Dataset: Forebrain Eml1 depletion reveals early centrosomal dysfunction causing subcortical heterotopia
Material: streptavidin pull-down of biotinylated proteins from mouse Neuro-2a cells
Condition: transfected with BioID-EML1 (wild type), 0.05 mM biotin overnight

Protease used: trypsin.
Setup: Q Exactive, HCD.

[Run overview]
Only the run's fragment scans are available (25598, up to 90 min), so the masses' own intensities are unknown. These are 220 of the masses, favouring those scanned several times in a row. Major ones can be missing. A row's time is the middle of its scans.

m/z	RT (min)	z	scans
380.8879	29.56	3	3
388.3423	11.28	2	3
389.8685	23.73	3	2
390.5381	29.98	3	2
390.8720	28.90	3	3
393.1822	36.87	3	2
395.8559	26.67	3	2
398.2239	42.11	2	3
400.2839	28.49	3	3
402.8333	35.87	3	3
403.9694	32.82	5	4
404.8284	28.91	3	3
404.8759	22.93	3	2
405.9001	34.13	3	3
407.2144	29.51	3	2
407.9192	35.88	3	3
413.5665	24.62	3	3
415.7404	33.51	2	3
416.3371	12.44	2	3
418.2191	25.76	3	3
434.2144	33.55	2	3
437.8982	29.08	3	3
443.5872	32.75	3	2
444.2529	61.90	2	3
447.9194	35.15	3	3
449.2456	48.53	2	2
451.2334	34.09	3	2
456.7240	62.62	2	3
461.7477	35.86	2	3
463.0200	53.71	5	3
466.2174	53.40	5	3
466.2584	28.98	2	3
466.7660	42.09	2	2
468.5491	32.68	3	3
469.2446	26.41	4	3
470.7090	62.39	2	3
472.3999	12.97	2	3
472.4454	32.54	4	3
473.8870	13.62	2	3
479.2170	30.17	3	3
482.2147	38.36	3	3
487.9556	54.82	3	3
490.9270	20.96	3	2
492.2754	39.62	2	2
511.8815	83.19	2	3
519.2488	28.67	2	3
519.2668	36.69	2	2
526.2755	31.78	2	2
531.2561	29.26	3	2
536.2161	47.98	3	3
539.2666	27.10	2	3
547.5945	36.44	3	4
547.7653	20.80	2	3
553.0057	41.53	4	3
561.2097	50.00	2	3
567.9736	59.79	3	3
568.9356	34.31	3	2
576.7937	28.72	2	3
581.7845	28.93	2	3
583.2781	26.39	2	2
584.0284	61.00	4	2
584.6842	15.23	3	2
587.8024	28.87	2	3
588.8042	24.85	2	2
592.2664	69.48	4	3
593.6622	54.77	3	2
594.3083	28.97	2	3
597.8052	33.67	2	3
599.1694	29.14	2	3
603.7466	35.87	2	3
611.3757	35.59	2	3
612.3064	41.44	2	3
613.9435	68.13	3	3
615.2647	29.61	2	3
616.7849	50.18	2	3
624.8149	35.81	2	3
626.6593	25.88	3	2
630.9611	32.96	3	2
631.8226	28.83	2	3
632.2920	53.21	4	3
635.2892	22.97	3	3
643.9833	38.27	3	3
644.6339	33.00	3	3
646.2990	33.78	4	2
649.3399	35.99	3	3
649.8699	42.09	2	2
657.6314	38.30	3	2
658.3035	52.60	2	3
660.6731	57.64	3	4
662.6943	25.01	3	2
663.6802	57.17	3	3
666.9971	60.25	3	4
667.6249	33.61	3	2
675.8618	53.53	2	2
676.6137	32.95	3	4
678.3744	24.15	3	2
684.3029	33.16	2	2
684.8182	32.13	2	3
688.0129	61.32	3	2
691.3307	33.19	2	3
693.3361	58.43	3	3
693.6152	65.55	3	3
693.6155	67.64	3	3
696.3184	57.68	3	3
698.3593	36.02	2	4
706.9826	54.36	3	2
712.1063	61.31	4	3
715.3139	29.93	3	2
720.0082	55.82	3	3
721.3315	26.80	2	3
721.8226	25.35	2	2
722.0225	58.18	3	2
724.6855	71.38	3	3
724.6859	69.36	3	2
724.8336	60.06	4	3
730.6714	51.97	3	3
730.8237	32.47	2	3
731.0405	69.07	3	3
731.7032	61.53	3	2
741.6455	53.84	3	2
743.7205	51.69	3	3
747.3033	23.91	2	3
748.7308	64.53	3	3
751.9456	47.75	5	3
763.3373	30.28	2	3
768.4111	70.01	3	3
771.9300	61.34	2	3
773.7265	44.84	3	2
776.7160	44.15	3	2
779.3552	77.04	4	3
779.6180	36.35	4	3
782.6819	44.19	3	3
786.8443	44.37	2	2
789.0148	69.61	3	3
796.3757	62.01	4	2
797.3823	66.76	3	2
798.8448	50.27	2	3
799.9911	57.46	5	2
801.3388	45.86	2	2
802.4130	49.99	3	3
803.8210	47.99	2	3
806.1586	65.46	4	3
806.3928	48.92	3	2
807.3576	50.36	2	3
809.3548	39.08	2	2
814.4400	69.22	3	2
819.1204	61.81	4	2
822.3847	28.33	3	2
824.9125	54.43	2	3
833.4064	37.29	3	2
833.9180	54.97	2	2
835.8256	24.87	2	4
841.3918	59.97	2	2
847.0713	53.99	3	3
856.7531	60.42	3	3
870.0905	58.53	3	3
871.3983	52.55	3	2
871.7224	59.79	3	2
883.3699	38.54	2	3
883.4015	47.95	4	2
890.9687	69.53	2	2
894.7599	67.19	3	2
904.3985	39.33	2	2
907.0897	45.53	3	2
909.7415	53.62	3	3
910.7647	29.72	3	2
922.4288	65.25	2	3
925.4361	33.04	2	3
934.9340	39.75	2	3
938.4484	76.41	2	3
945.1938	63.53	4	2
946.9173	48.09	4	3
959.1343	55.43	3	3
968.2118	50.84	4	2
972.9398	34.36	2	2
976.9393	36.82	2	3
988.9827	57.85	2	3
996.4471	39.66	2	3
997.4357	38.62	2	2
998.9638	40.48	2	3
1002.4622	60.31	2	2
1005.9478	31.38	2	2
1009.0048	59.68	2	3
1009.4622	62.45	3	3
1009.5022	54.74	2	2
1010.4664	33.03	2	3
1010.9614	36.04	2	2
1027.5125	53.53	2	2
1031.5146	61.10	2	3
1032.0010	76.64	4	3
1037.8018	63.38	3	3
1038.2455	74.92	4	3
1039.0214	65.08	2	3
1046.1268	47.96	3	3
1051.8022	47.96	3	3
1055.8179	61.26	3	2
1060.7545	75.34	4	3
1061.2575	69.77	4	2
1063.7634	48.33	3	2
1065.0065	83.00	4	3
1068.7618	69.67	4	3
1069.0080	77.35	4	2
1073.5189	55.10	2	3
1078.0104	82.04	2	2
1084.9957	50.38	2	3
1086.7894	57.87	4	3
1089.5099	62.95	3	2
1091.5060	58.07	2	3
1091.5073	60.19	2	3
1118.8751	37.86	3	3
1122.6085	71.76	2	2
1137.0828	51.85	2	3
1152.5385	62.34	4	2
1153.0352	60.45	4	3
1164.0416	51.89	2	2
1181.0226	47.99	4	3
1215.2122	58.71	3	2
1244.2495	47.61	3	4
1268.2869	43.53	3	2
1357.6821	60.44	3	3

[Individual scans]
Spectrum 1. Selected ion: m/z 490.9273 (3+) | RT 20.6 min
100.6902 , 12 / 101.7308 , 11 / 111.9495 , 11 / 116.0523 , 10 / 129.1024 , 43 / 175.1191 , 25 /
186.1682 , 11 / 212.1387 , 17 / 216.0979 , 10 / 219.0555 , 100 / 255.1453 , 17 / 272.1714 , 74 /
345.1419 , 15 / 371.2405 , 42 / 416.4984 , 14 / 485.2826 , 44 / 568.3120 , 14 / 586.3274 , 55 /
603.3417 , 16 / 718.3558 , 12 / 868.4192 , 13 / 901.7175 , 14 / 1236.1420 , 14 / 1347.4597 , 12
Assignments:
175.1191: y1
272.1714: y2
371.2405: y3
485.2826: y4
255.1453: y2-NH3
568.3120: b5-H2O
868.4192: b8-NH3
216.0979: internal-NT
345.1419: internal-QTD
Interpretation: KIQTDQGNTNVPR [0.90]

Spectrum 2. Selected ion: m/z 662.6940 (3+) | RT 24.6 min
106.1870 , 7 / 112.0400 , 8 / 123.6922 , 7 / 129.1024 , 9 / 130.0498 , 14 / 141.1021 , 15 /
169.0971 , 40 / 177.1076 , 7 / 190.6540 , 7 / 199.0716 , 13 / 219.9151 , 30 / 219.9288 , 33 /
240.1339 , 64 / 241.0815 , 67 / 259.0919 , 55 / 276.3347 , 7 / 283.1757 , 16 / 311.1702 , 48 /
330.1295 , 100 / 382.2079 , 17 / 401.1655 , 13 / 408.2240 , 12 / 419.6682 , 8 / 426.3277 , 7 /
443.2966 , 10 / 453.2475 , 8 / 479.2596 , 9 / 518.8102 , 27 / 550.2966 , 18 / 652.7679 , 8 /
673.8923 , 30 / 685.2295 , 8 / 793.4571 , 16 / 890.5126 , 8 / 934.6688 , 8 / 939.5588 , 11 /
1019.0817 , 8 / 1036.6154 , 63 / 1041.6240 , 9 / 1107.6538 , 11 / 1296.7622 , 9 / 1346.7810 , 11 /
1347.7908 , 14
Assignments:
443.2966: y4
939.5588: y9
1036.6154: y10
518.8102: y10 2+
1107.6538: y11
1346.7810: y14
673.8923: y14 2+
793.4571: y17 2+
130.0498: b1
259.0919: b2
330.1295: b3
401.1655: b4
129.1024: y1-H2O
241.0815: b2-H2O
141.1021: internal-AP-CO
169.0971: internal-AP
240.1339: internal-AAP
311.1702: internal-AAPA
408.2240: internal-PAAPA
479.2596: internal-PAAPAA
1347.7908: y14 M+1
Interpretation: [Acetyl]-SEAAPAAPAAAPPAEKAPAKK [0.90]

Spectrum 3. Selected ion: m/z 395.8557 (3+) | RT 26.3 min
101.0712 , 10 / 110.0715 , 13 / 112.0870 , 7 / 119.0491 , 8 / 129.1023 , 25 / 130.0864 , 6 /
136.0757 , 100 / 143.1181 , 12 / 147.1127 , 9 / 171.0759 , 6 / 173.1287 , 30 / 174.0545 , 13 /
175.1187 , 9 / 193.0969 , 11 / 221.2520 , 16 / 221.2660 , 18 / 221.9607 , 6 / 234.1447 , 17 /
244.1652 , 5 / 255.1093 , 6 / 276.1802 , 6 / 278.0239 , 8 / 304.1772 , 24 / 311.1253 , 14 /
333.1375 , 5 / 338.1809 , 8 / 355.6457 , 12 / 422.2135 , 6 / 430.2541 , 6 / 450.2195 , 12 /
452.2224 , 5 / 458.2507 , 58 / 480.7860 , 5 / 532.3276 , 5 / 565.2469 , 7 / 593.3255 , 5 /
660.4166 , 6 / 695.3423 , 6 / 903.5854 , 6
Assignments:
147.1127: y1
234.1447: y2
450.2195: y4
565.2469: y5
304.1772: b2
458.2507: b4
129.1023: y1-H2O
130.0864: y1-NH3
276.1802: a2
430.2541: a4
112.0870: immonium R-NH3
136.0757: immonium Y
Interpretation: RFPGYDSESK [0.99]

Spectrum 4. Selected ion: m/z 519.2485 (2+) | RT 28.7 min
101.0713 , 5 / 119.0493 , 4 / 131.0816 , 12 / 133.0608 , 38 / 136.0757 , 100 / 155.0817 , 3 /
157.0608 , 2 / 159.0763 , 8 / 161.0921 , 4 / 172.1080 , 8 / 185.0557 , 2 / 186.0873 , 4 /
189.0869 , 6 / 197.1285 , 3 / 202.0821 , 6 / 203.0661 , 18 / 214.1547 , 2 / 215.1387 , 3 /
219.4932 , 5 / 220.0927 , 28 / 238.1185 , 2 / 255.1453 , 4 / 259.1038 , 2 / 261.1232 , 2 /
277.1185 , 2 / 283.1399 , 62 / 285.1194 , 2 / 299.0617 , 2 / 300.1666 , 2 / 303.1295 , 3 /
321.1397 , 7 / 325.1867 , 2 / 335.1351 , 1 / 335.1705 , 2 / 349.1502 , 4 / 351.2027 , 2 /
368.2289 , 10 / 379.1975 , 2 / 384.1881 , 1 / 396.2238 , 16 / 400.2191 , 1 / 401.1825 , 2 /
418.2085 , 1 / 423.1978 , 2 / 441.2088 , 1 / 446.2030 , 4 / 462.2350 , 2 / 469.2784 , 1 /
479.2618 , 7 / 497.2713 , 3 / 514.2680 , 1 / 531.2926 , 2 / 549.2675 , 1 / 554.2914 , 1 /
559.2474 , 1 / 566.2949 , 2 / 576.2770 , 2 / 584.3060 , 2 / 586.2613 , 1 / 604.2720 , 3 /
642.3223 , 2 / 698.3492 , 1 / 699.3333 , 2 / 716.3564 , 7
Assignments:
133.0608: y1
220.0927: y2
321.1397: y3
716.3564: y7
159.0763: b2
604.2720: b6
202.0821: y2-H2O
203.0661: y2-NH3
303.1295: y3-H2O
698.3492: y7-H2O
401.1825: b4-H2O
586.2613: b6-H2O
131.0816: a2
576.2770: a6
155.0817: internal-PG
161.0921: internal-TS-CO
186.0873: internal-GQ
189.0869: internal-TS
197.1285: internal-IT-H2O
215.1387: internal-IT
261.1232: internal-YP
283.1399: internal-PGQ
396.2238: internal-PGQI
400.2191: internal-GQIT
446.2030: internal-YPGQ
497.2713: internal-PGQIT
584.3060: internal-PGQITS
101.0713: immonium Q
136.0757: immonium Y
Interpretation: SAYPGQITSN [0.99]

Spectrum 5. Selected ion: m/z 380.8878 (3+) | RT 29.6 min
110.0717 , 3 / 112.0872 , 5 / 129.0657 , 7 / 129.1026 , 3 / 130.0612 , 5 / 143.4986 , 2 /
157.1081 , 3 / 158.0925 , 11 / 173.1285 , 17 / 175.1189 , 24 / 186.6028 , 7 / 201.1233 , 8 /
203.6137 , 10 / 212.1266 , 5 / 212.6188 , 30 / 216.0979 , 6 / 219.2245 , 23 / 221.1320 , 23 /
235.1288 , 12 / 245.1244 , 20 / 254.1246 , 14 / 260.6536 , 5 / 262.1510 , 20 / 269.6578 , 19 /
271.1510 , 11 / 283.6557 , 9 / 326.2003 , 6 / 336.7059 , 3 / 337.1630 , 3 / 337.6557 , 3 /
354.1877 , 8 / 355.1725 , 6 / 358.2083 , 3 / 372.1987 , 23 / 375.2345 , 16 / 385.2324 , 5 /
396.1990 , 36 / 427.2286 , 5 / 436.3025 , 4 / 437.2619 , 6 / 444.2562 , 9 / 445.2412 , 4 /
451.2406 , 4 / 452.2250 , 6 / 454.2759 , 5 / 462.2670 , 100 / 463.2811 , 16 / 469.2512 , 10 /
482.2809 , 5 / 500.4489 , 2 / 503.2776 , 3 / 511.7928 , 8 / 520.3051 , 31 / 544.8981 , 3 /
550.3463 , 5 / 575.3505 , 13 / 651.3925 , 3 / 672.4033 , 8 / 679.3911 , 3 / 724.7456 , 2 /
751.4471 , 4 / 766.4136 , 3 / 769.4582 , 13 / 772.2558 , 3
Assignments:
175.1189: y1
262.1510: y2
375.2345: y3
462.2670: y4
575.3505: y5
672.4033: y6
336.7059: y6 2+
769.4582: y7
385.2324: y7 2+
463.2811: y8 2+
520.3051: y9 2+
216.0979: b2
372.1987: b3
186.6028: b3 2+
469.2512: b4
235.1288: b4 2+
283.6557: b5 2+
679.3911: b6
766.4136: b7
157.1081: y1-H2O
158.0925: y1-NH3
245.1244: y2-NH3
358.2083: y3-NH3
444.2562: y4-H2O
445.2412: y4-NH3
751.4471: y7-H2O
454.2759: y8-H2O 2+
511.7928: y9-NH3 2+
354.1877: b3-H2O
355.1725: b3-NH3
451.2406: b4-H2O
452.2250: b4-NH3
651.3925: a6
173.1285: internal-LS-CO
201.1233: internal-LS
271.1510: internal-NR
112.0872: immonium R-NH3
Interpretation: TNRPPLSLSR [0.99]

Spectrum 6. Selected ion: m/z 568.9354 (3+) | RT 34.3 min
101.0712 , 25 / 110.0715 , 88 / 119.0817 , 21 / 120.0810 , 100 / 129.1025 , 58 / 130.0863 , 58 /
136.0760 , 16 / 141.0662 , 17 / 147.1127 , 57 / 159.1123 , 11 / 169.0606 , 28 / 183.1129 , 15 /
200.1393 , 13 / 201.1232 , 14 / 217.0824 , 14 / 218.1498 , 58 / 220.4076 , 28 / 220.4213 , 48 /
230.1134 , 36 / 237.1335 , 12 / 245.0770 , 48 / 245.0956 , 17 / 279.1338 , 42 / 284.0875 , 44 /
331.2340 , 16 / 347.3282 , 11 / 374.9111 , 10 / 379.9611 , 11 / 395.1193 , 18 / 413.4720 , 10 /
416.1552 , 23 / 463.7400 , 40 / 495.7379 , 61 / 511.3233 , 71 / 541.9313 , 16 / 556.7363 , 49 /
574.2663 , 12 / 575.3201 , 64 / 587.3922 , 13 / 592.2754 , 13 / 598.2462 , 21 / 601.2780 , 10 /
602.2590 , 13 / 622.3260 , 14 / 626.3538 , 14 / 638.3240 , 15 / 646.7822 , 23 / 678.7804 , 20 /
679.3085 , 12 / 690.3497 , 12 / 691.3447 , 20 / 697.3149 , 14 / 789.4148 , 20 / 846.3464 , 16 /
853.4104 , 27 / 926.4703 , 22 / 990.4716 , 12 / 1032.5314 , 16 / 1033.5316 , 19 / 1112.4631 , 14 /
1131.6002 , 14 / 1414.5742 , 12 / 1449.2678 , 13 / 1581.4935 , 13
Assignments:
147.1127: y1
218.1498: y2
331.2340: y3
575.3201: y5
690.3497: y6
853.4104: y7
990.4716: y8
495.7379: y8 2+
638.3240: y11 2+
129.1025: y1-H2O
130.0863: y1-NH3
200.1393: y2-H2O
201.1232: y2-NH3
511.3233: y5-CH4SO
626.3538: y6-CH4SO
789.4148: y7-CH4SO
926.4703: y8-CH4SO
463.7400: y8-CH4SO 2+
169.0606: b2-NH3
284.0875: b3-NH3
598.2462: b6-H2O
697.3149: b7-H2O
1112.4631: b10-H2O
556.7363: b10-H2O 2+
678.7804: b12-H2O 2+
101.0712: a1
217.0824: internal-DE-CO
237.1335: internal-VH
245.0770: internal-DE
245.0956: internal-PM[Oxidation]
416.1552: internal-HYD
110.0715: immonium H
136.0760: immonium Y
Interpretation: QGDEVSVHYDPM[Oxidation]IAK [0.99]
Probably co-isolated: KTC[Carbamidomethyl]TTVAFTQVNSEDKGALAK, charge 4, m/z 568.04; its peaks: b5 592.2754, b6 691.3447, y10 1032.5314, y11 1131.6002

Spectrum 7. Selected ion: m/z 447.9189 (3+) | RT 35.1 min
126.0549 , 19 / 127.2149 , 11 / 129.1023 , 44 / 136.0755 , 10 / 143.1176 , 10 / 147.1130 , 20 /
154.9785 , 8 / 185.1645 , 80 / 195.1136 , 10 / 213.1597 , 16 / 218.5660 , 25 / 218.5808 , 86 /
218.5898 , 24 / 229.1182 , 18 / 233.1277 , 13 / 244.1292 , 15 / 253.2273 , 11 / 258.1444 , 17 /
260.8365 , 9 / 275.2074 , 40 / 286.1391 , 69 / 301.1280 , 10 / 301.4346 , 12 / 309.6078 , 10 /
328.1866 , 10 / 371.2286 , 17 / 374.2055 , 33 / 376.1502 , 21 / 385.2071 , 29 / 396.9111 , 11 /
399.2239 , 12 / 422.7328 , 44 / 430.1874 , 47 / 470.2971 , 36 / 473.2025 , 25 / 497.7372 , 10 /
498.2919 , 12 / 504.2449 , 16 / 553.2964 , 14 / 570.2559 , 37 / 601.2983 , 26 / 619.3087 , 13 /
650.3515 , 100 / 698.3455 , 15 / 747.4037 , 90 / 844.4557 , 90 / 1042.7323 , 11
Assignments:
147.1130: y1
275.2074: y2
553.2964: y4
650.3515: y5
747.4037: y6
374.2055: y6 2+
844.4557: y7
422.7328: y7 2+
213.1597: b2
328.1866: b3
385.2071: b4
498.2919: b5
129.1023: y1-H2O
185.1645: a2
470.2971: a5
195.1136: internal-PP
229.1182: internal-LD
244.1292: internal-DK
286.1391: internal-LDG
376.1502: internal-PYD
399.2239: internal-LDGI
473.2025: internal-PPYD
504.2449: internal-PYDK
570.2559: internal-PPPYD
601.2983: internal-PPYDK
698.3455: internal-PPPYDK
136.0755: immonium Y
Interpretation: VLDGIPPPYDKK [0.99]

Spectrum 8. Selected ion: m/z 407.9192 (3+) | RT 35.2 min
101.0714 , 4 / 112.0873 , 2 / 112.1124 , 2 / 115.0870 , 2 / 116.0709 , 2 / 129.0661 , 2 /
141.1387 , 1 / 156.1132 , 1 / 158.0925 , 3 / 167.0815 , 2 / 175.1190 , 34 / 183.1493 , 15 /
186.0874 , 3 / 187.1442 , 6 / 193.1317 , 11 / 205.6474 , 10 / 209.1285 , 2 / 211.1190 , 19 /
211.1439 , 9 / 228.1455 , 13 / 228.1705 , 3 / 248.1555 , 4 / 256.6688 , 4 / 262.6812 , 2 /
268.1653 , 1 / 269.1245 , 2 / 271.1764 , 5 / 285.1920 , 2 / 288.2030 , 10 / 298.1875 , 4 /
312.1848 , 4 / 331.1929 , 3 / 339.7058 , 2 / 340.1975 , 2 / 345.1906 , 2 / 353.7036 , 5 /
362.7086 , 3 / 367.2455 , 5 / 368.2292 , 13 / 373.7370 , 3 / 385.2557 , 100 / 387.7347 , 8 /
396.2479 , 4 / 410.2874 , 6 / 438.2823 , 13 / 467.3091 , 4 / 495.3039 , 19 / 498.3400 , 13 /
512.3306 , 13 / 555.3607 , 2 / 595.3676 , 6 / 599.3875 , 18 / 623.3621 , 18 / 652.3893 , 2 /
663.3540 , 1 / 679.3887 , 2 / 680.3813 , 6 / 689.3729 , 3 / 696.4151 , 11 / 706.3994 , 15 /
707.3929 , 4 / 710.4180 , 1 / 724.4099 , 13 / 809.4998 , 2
Assignments:
175.1190: y1
288.2030: y2
385.2557: y3
193.1317: y3 2+
498.3400: y4
599.3875: y5
228.1455: b2
438.2823: b4
495.3039: b5
248.1555: b5 2+
623.3621: b6
312.1848: b6 2+
724.4099: b7
362.7086: b7 2+
158.0925: y1-NH3
271.1764: y2-NH3
367.2455: y3-H2O
368.2292: y3-NH3
710.4180: y6-NH3
211.1190: b2-NH3
706.3994: b7-H2O
353.7036: b7-H2O 2+
410.2874: a4
467.3091: a5
595.3676: a6
696.4151: a7
183.1493: internal-PL-CO
186.0874: internal-GQ
211.1439: internal-PL
268.1653: internal-PLG
101.0714: immonium Q
112.0873: immonium R-NH3
Interpretation: ARPLGQTLPLR [0.99]

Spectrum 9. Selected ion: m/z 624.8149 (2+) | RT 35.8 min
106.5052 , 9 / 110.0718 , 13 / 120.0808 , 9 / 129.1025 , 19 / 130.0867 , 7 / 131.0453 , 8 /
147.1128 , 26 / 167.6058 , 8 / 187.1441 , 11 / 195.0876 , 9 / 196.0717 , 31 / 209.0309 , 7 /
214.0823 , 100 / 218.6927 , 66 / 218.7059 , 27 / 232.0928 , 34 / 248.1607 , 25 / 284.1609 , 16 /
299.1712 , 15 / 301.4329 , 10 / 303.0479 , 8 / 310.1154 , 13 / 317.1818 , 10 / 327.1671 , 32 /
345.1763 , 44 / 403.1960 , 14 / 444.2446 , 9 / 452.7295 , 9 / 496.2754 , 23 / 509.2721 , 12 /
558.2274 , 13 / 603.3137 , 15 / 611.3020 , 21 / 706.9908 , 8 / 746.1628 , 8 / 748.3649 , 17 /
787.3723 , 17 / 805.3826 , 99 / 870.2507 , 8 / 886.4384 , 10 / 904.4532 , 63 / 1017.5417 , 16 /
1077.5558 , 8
Assignments:
147.1128: y1
248.1607: y2
496.2754: y4
611.3020: y5
748.3649: y6
805.3826: y7
403.1960: y7 2+
904.4532: y8
452.7295: y8 2+
1017.5417: y9
509.2721: y9 2+
131.0453: b1
232.0928: b2
345.1763: b3
444.2446: b4
129.1025: y1-H2O
130.0867: y1-NH3
787.3723: y7-H2O
886.4384: y8-H2O
214.0823: b2-H2O
327.1671: b3-H2O
317.1818: a3
195.0876: internal-GH
310.1154: internal-GHD
110.0718: immonium H
120.0808: immonium F
Interpretation: [Carbamyl]-STLVGHDTFTK [0.90]

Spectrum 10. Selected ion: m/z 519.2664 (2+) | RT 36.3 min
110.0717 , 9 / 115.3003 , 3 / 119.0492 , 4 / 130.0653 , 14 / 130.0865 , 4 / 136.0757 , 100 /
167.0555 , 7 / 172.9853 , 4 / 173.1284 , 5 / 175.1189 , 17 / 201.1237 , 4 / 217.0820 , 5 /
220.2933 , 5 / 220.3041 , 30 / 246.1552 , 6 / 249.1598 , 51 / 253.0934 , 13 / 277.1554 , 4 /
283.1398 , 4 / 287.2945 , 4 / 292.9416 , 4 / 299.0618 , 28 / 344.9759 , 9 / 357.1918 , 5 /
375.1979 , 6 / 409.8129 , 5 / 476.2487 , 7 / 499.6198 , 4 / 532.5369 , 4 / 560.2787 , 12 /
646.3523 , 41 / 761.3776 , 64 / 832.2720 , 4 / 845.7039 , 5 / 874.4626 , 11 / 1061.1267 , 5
Assignments:
175.1189: y1
375.1979: y3
476.2487: y4
646.3523: y6
761.3776: y7
874.4626: y8
277.1554: b2
357.1918: y3-H2O
249.1598: a2
136.0757: immonium Y
Interpretation: YLDGLTAER [0.99]

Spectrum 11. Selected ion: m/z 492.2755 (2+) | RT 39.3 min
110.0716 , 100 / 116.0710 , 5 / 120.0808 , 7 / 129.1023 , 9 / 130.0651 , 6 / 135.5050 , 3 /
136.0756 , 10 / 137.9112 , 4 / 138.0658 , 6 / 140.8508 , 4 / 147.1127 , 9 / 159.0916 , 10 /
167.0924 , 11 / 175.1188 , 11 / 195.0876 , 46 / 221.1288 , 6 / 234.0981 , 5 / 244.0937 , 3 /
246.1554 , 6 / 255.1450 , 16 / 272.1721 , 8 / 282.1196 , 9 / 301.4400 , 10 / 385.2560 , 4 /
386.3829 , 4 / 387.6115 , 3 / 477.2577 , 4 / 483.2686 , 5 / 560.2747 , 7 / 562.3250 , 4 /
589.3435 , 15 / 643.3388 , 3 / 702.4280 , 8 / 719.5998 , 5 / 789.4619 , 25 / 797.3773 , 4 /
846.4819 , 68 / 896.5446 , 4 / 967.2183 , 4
Assignments:
175.1188: y1
272.1721: y2
385.2560: y3
589.3435: y5
702.4280: y6
789.4619: y7
846.4819: y8
195.0876: b2
282.1196: b3
255.1450: y2-NH3
167.0924: a2
483.2686: p-H2O 2+
110.0716: immonium H
120.0808: immonium F
Interpretation: HGSLGFLPR [0.99]

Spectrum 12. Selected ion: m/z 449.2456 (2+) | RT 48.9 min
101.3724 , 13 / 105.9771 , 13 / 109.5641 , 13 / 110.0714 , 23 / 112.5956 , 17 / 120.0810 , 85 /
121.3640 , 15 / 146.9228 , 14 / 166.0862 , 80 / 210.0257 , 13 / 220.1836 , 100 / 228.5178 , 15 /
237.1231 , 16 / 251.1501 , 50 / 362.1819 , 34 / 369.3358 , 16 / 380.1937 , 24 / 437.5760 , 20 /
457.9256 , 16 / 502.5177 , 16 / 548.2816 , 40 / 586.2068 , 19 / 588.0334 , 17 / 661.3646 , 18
Assignments:
166.0862: y1
237.1231: y2
251.1501: b2
380.1937: b3
548.2816: b5
661.3646: b6
362.1819: b3-H2O
110.0714: immonium H
120.0810: immonium F
Interpretation: HLEPALAF [0.99]

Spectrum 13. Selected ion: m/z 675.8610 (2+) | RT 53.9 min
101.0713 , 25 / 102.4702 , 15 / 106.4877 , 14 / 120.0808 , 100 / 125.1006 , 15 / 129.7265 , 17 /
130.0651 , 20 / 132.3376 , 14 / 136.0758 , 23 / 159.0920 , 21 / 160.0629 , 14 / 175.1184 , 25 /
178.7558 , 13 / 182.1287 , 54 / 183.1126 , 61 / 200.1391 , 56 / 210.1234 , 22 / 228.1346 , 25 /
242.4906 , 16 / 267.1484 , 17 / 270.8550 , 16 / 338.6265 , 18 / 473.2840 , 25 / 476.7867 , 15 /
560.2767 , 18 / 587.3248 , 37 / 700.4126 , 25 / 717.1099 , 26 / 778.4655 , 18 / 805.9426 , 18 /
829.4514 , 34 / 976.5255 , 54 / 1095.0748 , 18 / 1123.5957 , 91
Assignments:
175.1184: y1
473.2840: y4
587.3248: y5
700.4126: y6
829.4514: y7
976.5255: y8
1123.5957: y9
228.1346: b2
210.1234: b2-H2O
101.0713: a1
200.1391: a2
120.0808: immonium F
Interpretation: QVFFELNGQLR [0.99]

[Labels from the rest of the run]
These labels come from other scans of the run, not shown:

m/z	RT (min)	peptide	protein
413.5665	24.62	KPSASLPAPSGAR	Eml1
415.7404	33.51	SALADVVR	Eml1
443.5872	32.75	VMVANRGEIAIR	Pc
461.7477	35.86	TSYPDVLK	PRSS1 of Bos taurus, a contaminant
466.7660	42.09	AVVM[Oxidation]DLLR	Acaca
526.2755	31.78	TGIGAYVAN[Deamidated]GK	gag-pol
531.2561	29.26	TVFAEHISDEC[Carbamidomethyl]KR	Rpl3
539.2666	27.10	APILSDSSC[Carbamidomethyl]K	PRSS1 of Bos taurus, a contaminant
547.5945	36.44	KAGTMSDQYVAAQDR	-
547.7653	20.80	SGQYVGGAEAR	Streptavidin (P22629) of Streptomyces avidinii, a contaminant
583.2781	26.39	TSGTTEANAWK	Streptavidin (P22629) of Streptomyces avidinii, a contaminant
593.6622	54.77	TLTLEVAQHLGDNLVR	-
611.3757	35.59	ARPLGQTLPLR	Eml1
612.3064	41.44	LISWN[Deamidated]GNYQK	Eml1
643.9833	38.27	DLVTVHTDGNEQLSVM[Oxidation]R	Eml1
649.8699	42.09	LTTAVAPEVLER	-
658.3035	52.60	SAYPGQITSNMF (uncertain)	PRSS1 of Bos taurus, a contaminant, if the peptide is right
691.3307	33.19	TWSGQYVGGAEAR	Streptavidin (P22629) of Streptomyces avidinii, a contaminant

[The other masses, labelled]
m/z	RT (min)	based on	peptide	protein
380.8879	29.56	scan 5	TNRPPLSLSR	Rpl18
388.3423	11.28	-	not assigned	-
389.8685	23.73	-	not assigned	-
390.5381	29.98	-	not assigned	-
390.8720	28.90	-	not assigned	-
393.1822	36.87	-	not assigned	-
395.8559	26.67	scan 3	RFPGYDSESK	Rpl5
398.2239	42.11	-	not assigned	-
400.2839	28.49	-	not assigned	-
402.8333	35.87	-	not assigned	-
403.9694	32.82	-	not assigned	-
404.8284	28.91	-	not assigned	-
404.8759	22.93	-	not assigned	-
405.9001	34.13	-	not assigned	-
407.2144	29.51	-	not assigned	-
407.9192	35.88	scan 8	ARPLGQTLPLR	Eml1
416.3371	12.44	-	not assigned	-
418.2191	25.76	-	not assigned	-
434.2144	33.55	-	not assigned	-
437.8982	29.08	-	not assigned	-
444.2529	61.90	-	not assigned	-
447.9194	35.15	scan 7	VLDGIPPPYDKK	Rpl13a
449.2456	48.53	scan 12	HLEPALAF	Acaca (or a close relative)
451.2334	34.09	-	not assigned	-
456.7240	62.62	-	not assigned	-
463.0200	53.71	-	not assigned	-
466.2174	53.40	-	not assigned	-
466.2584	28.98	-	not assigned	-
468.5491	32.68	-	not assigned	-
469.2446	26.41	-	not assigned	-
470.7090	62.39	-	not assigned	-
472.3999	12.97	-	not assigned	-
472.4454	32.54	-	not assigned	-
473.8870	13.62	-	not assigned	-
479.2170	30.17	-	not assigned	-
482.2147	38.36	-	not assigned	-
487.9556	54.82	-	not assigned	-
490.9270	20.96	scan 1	KIQTDQGNTNVPR	gag-pol
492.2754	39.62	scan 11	HGSLGFLPR	Rpl3
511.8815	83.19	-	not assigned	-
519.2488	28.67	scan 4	SAYPGQITSN	PRSS1 of Bos taurus, a contaminant
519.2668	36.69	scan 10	YLDGLTAER	KRT2 of Homo sapiens (or a close relative), a contaminant
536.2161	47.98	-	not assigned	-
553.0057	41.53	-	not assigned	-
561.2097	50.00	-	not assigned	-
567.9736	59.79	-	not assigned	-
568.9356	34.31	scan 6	QGDEVSVHYDPM[Oxidation]IAK	Mccc1
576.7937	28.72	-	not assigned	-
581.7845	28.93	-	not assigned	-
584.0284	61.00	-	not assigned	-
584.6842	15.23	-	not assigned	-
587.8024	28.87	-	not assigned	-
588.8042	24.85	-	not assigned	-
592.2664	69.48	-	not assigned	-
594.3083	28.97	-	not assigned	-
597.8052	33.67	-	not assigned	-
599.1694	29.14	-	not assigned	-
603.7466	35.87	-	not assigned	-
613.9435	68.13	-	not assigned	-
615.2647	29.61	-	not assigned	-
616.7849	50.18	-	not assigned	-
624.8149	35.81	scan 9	[Carbamyl]-STLVGHDTFTK	Streptavidin (P22629) of Streptomyces avidinii, a contaminant
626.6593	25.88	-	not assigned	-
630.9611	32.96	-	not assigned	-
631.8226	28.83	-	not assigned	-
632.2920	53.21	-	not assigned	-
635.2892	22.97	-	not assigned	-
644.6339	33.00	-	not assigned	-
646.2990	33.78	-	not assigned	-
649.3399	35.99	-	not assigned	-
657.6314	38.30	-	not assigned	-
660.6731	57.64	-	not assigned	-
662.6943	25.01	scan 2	[Acetyl]-SEAAPAAPAAAPPAEKAPAKK	H1-2
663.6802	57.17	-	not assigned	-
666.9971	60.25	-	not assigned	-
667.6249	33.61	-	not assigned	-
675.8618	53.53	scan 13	QVFFELNGQLR	Pc
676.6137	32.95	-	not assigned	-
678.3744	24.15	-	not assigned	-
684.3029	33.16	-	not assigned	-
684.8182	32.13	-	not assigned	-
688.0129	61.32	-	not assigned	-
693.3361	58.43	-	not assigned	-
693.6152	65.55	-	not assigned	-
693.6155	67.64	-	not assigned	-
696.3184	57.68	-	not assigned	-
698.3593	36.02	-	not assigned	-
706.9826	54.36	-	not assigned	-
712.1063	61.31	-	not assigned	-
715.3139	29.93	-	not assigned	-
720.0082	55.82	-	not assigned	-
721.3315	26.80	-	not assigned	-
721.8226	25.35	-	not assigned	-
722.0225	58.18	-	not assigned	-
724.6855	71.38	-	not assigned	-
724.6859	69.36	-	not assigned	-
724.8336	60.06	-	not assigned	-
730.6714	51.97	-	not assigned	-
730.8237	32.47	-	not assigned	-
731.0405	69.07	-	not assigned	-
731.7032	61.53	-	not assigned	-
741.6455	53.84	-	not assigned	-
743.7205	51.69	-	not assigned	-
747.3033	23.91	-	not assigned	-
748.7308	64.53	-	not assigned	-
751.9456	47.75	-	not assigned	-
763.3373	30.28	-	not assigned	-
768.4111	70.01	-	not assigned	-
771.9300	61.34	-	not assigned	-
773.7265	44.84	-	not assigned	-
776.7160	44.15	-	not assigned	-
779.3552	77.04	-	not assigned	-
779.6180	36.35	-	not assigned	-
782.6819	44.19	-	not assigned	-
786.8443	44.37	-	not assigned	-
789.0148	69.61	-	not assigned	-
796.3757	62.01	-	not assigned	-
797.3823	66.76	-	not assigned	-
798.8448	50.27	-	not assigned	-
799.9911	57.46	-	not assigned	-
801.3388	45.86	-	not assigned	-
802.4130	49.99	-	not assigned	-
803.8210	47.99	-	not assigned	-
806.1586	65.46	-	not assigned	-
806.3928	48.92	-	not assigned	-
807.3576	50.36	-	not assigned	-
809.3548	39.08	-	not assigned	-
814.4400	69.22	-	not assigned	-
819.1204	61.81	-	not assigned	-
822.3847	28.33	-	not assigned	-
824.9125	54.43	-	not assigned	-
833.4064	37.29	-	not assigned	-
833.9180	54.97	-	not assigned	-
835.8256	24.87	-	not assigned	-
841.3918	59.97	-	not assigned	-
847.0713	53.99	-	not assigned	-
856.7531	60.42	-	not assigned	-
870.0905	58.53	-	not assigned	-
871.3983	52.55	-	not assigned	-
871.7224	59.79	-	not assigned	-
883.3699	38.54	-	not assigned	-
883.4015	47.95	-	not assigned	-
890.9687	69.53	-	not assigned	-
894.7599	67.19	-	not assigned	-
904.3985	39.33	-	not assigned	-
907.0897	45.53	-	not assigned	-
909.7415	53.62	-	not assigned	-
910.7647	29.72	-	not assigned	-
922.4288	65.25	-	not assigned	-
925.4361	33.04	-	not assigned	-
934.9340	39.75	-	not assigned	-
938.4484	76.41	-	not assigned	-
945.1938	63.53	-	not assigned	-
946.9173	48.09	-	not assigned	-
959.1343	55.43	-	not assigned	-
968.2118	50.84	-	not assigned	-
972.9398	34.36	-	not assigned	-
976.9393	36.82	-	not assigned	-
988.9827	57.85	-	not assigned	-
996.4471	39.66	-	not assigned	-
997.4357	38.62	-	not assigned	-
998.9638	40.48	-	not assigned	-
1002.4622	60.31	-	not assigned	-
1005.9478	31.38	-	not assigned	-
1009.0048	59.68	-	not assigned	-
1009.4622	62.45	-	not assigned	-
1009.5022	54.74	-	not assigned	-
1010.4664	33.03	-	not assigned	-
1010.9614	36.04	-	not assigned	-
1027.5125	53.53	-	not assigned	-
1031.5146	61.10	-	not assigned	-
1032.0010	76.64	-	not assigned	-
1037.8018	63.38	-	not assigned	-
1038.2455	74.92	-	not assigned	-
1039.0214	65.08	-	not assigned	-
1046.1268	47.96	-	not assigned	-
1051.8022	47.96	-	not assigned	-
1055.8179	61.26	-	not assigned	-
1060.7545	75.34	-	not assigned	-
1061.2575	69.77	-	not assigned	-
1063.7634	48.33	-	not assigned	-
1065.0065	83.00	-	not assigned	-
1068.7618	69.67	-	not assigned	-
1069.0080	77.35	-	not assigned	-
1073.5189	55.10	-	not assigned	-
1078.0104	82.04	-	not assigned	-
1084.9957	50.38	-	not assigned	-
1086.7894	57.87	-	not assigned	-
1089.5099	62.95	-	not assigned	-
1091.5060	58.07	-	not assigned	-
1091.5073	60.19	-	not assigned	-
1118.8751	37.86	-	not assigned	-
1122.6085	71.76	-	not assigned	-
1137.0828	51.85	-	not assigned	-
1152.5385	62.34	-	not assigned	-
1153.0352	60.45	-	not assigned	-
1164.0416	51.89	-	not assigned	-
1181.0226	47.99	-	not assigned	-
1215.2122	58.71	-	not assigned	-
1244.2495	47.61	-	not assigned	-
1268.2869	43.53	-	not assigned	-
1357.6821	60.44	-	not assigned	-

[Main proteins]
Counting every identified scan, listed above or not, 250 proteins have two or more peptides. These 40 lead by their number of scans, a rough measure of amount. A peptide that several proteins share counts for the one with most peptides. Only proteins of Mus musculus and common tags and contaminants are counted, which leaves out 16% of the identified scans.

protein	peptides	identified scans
Streptavidin (P22629, Streptomyces avidinii), a common contaminant	37	343
Acetyl-CoA carboxylase 1 (Acaca, Q5SWU9)	96	124
Serine protease 1 (PRSS1, P00760, Bos taurus), a common contaminant	41	119
Echinoderm microtubule-associated protein-like 1 (Eml1, Q05BC3)	60	110
Pyruvate carboxylase, mitochondrial (Pc, Q05920)	52	71
Propionyl-CoA carboxylase alpha chain, mitochondrial (Pcca, Q91ZA3)	39	51
Keratin, type II cytoskeletal 1 (KRT1, P04264, Homo sapiens), a common contaminant	36	46
Methylcrotonoyl-CoA carboxylase subunit alpha, mitochondrial (Mccc1, Q99MR8)	28	36
Bifunctional ligase/repressor BirA (birA, P06709, Escherichia coli), a common contaminant	18	34
Putative gag-pol protein (gag-pol, Q1W5W7)	27	30
Large ribosomal subunit protein uL4 (Rpl4, Q9D8E6)	25	28
Large ribosomal subunit protein uL30 (Rpl7, P14148)	20	25
Elongation factor 2 (Eef2, P58252)	18	24
Large ribosomal subunit protein uL18 (Rpl5, P47962)	16	22
Large ribosomal subunit protein eL6 (Rpl6, P47911)	15	20
Keratin, type II cytoskeletal 2 epidermal (KRT2, P35908, Homo sapiens), a common contaminant	17	19
Large ribosomal subunit protein uL3 (Rpl3, P27659)	15	19
Histone H1.2 (H1-2, P15864)	10	19
Keratin, type I cytoskeletal 10 (KRT10, P13645, Homo sapiens), a common contaminant	17	18
Echinoderm microtubule-associated protein-like 4 (Eml4, Q3UMY5)	15	18
Elongation factor 1-alpha 1 (Eef1a1, P10126)	14	18
Large ribosomal subunit protein uL13 (Rpl13a, P19253)	11	18
Keratin, type I cytoskeletal 9 (KRT9, P35527, Homo sapiens), a common contaminant	11	18
AHNAK nucleoprotein (Ahnak, E9Q616)	16	17
Large ribosomal subunit protein eL8 (Rpl7a, P12970)	15	17
Heterogeneous nuclear ribonucleoprotein U (Hnrnpu, Q8VEK3)	13	17
Histone H1.5 (H1-5, P43276)	11	17
Actin, cytoplasmic 2 (Actg1, P63260) (or a close relative)	11	16
Large ribosomal subunit protein eL15 (Rpl15, Q9CZM2)	11	16
Heat shock cognate 71 kDa protein (Hspa8, P63017)	14	15
Aconitate hydratase, mitochondrial (Aco2, Q99KI0)	14	15
Heat shock protein HSP 90-beta (Hsp90ab1, P11499)	13	15
Myb-binding protein 1A (Mybbp1a, Q7TPV4)	13	15
Myosin-9 (Myh9, Q8VDD5)	14	14
Aspartate aminotransferase, mitochondrial (Got2, P05202)	12	14
ADP/ATP translocase 1 (Slc25a4, P48962)	12	14
Peptidyl-prolyl cis-trans isomerase G (Ppig, A2AR02)	10	14
Large ribosomal subunit protein eL18 (Rpl18, P35980)	8	14
Large ribosomal subunit protein eL13 (Rpl13, P47963)	10	13
Serine/arginine repetitive matrix protein 2 (Srrm2, Q8BTI8)	12	12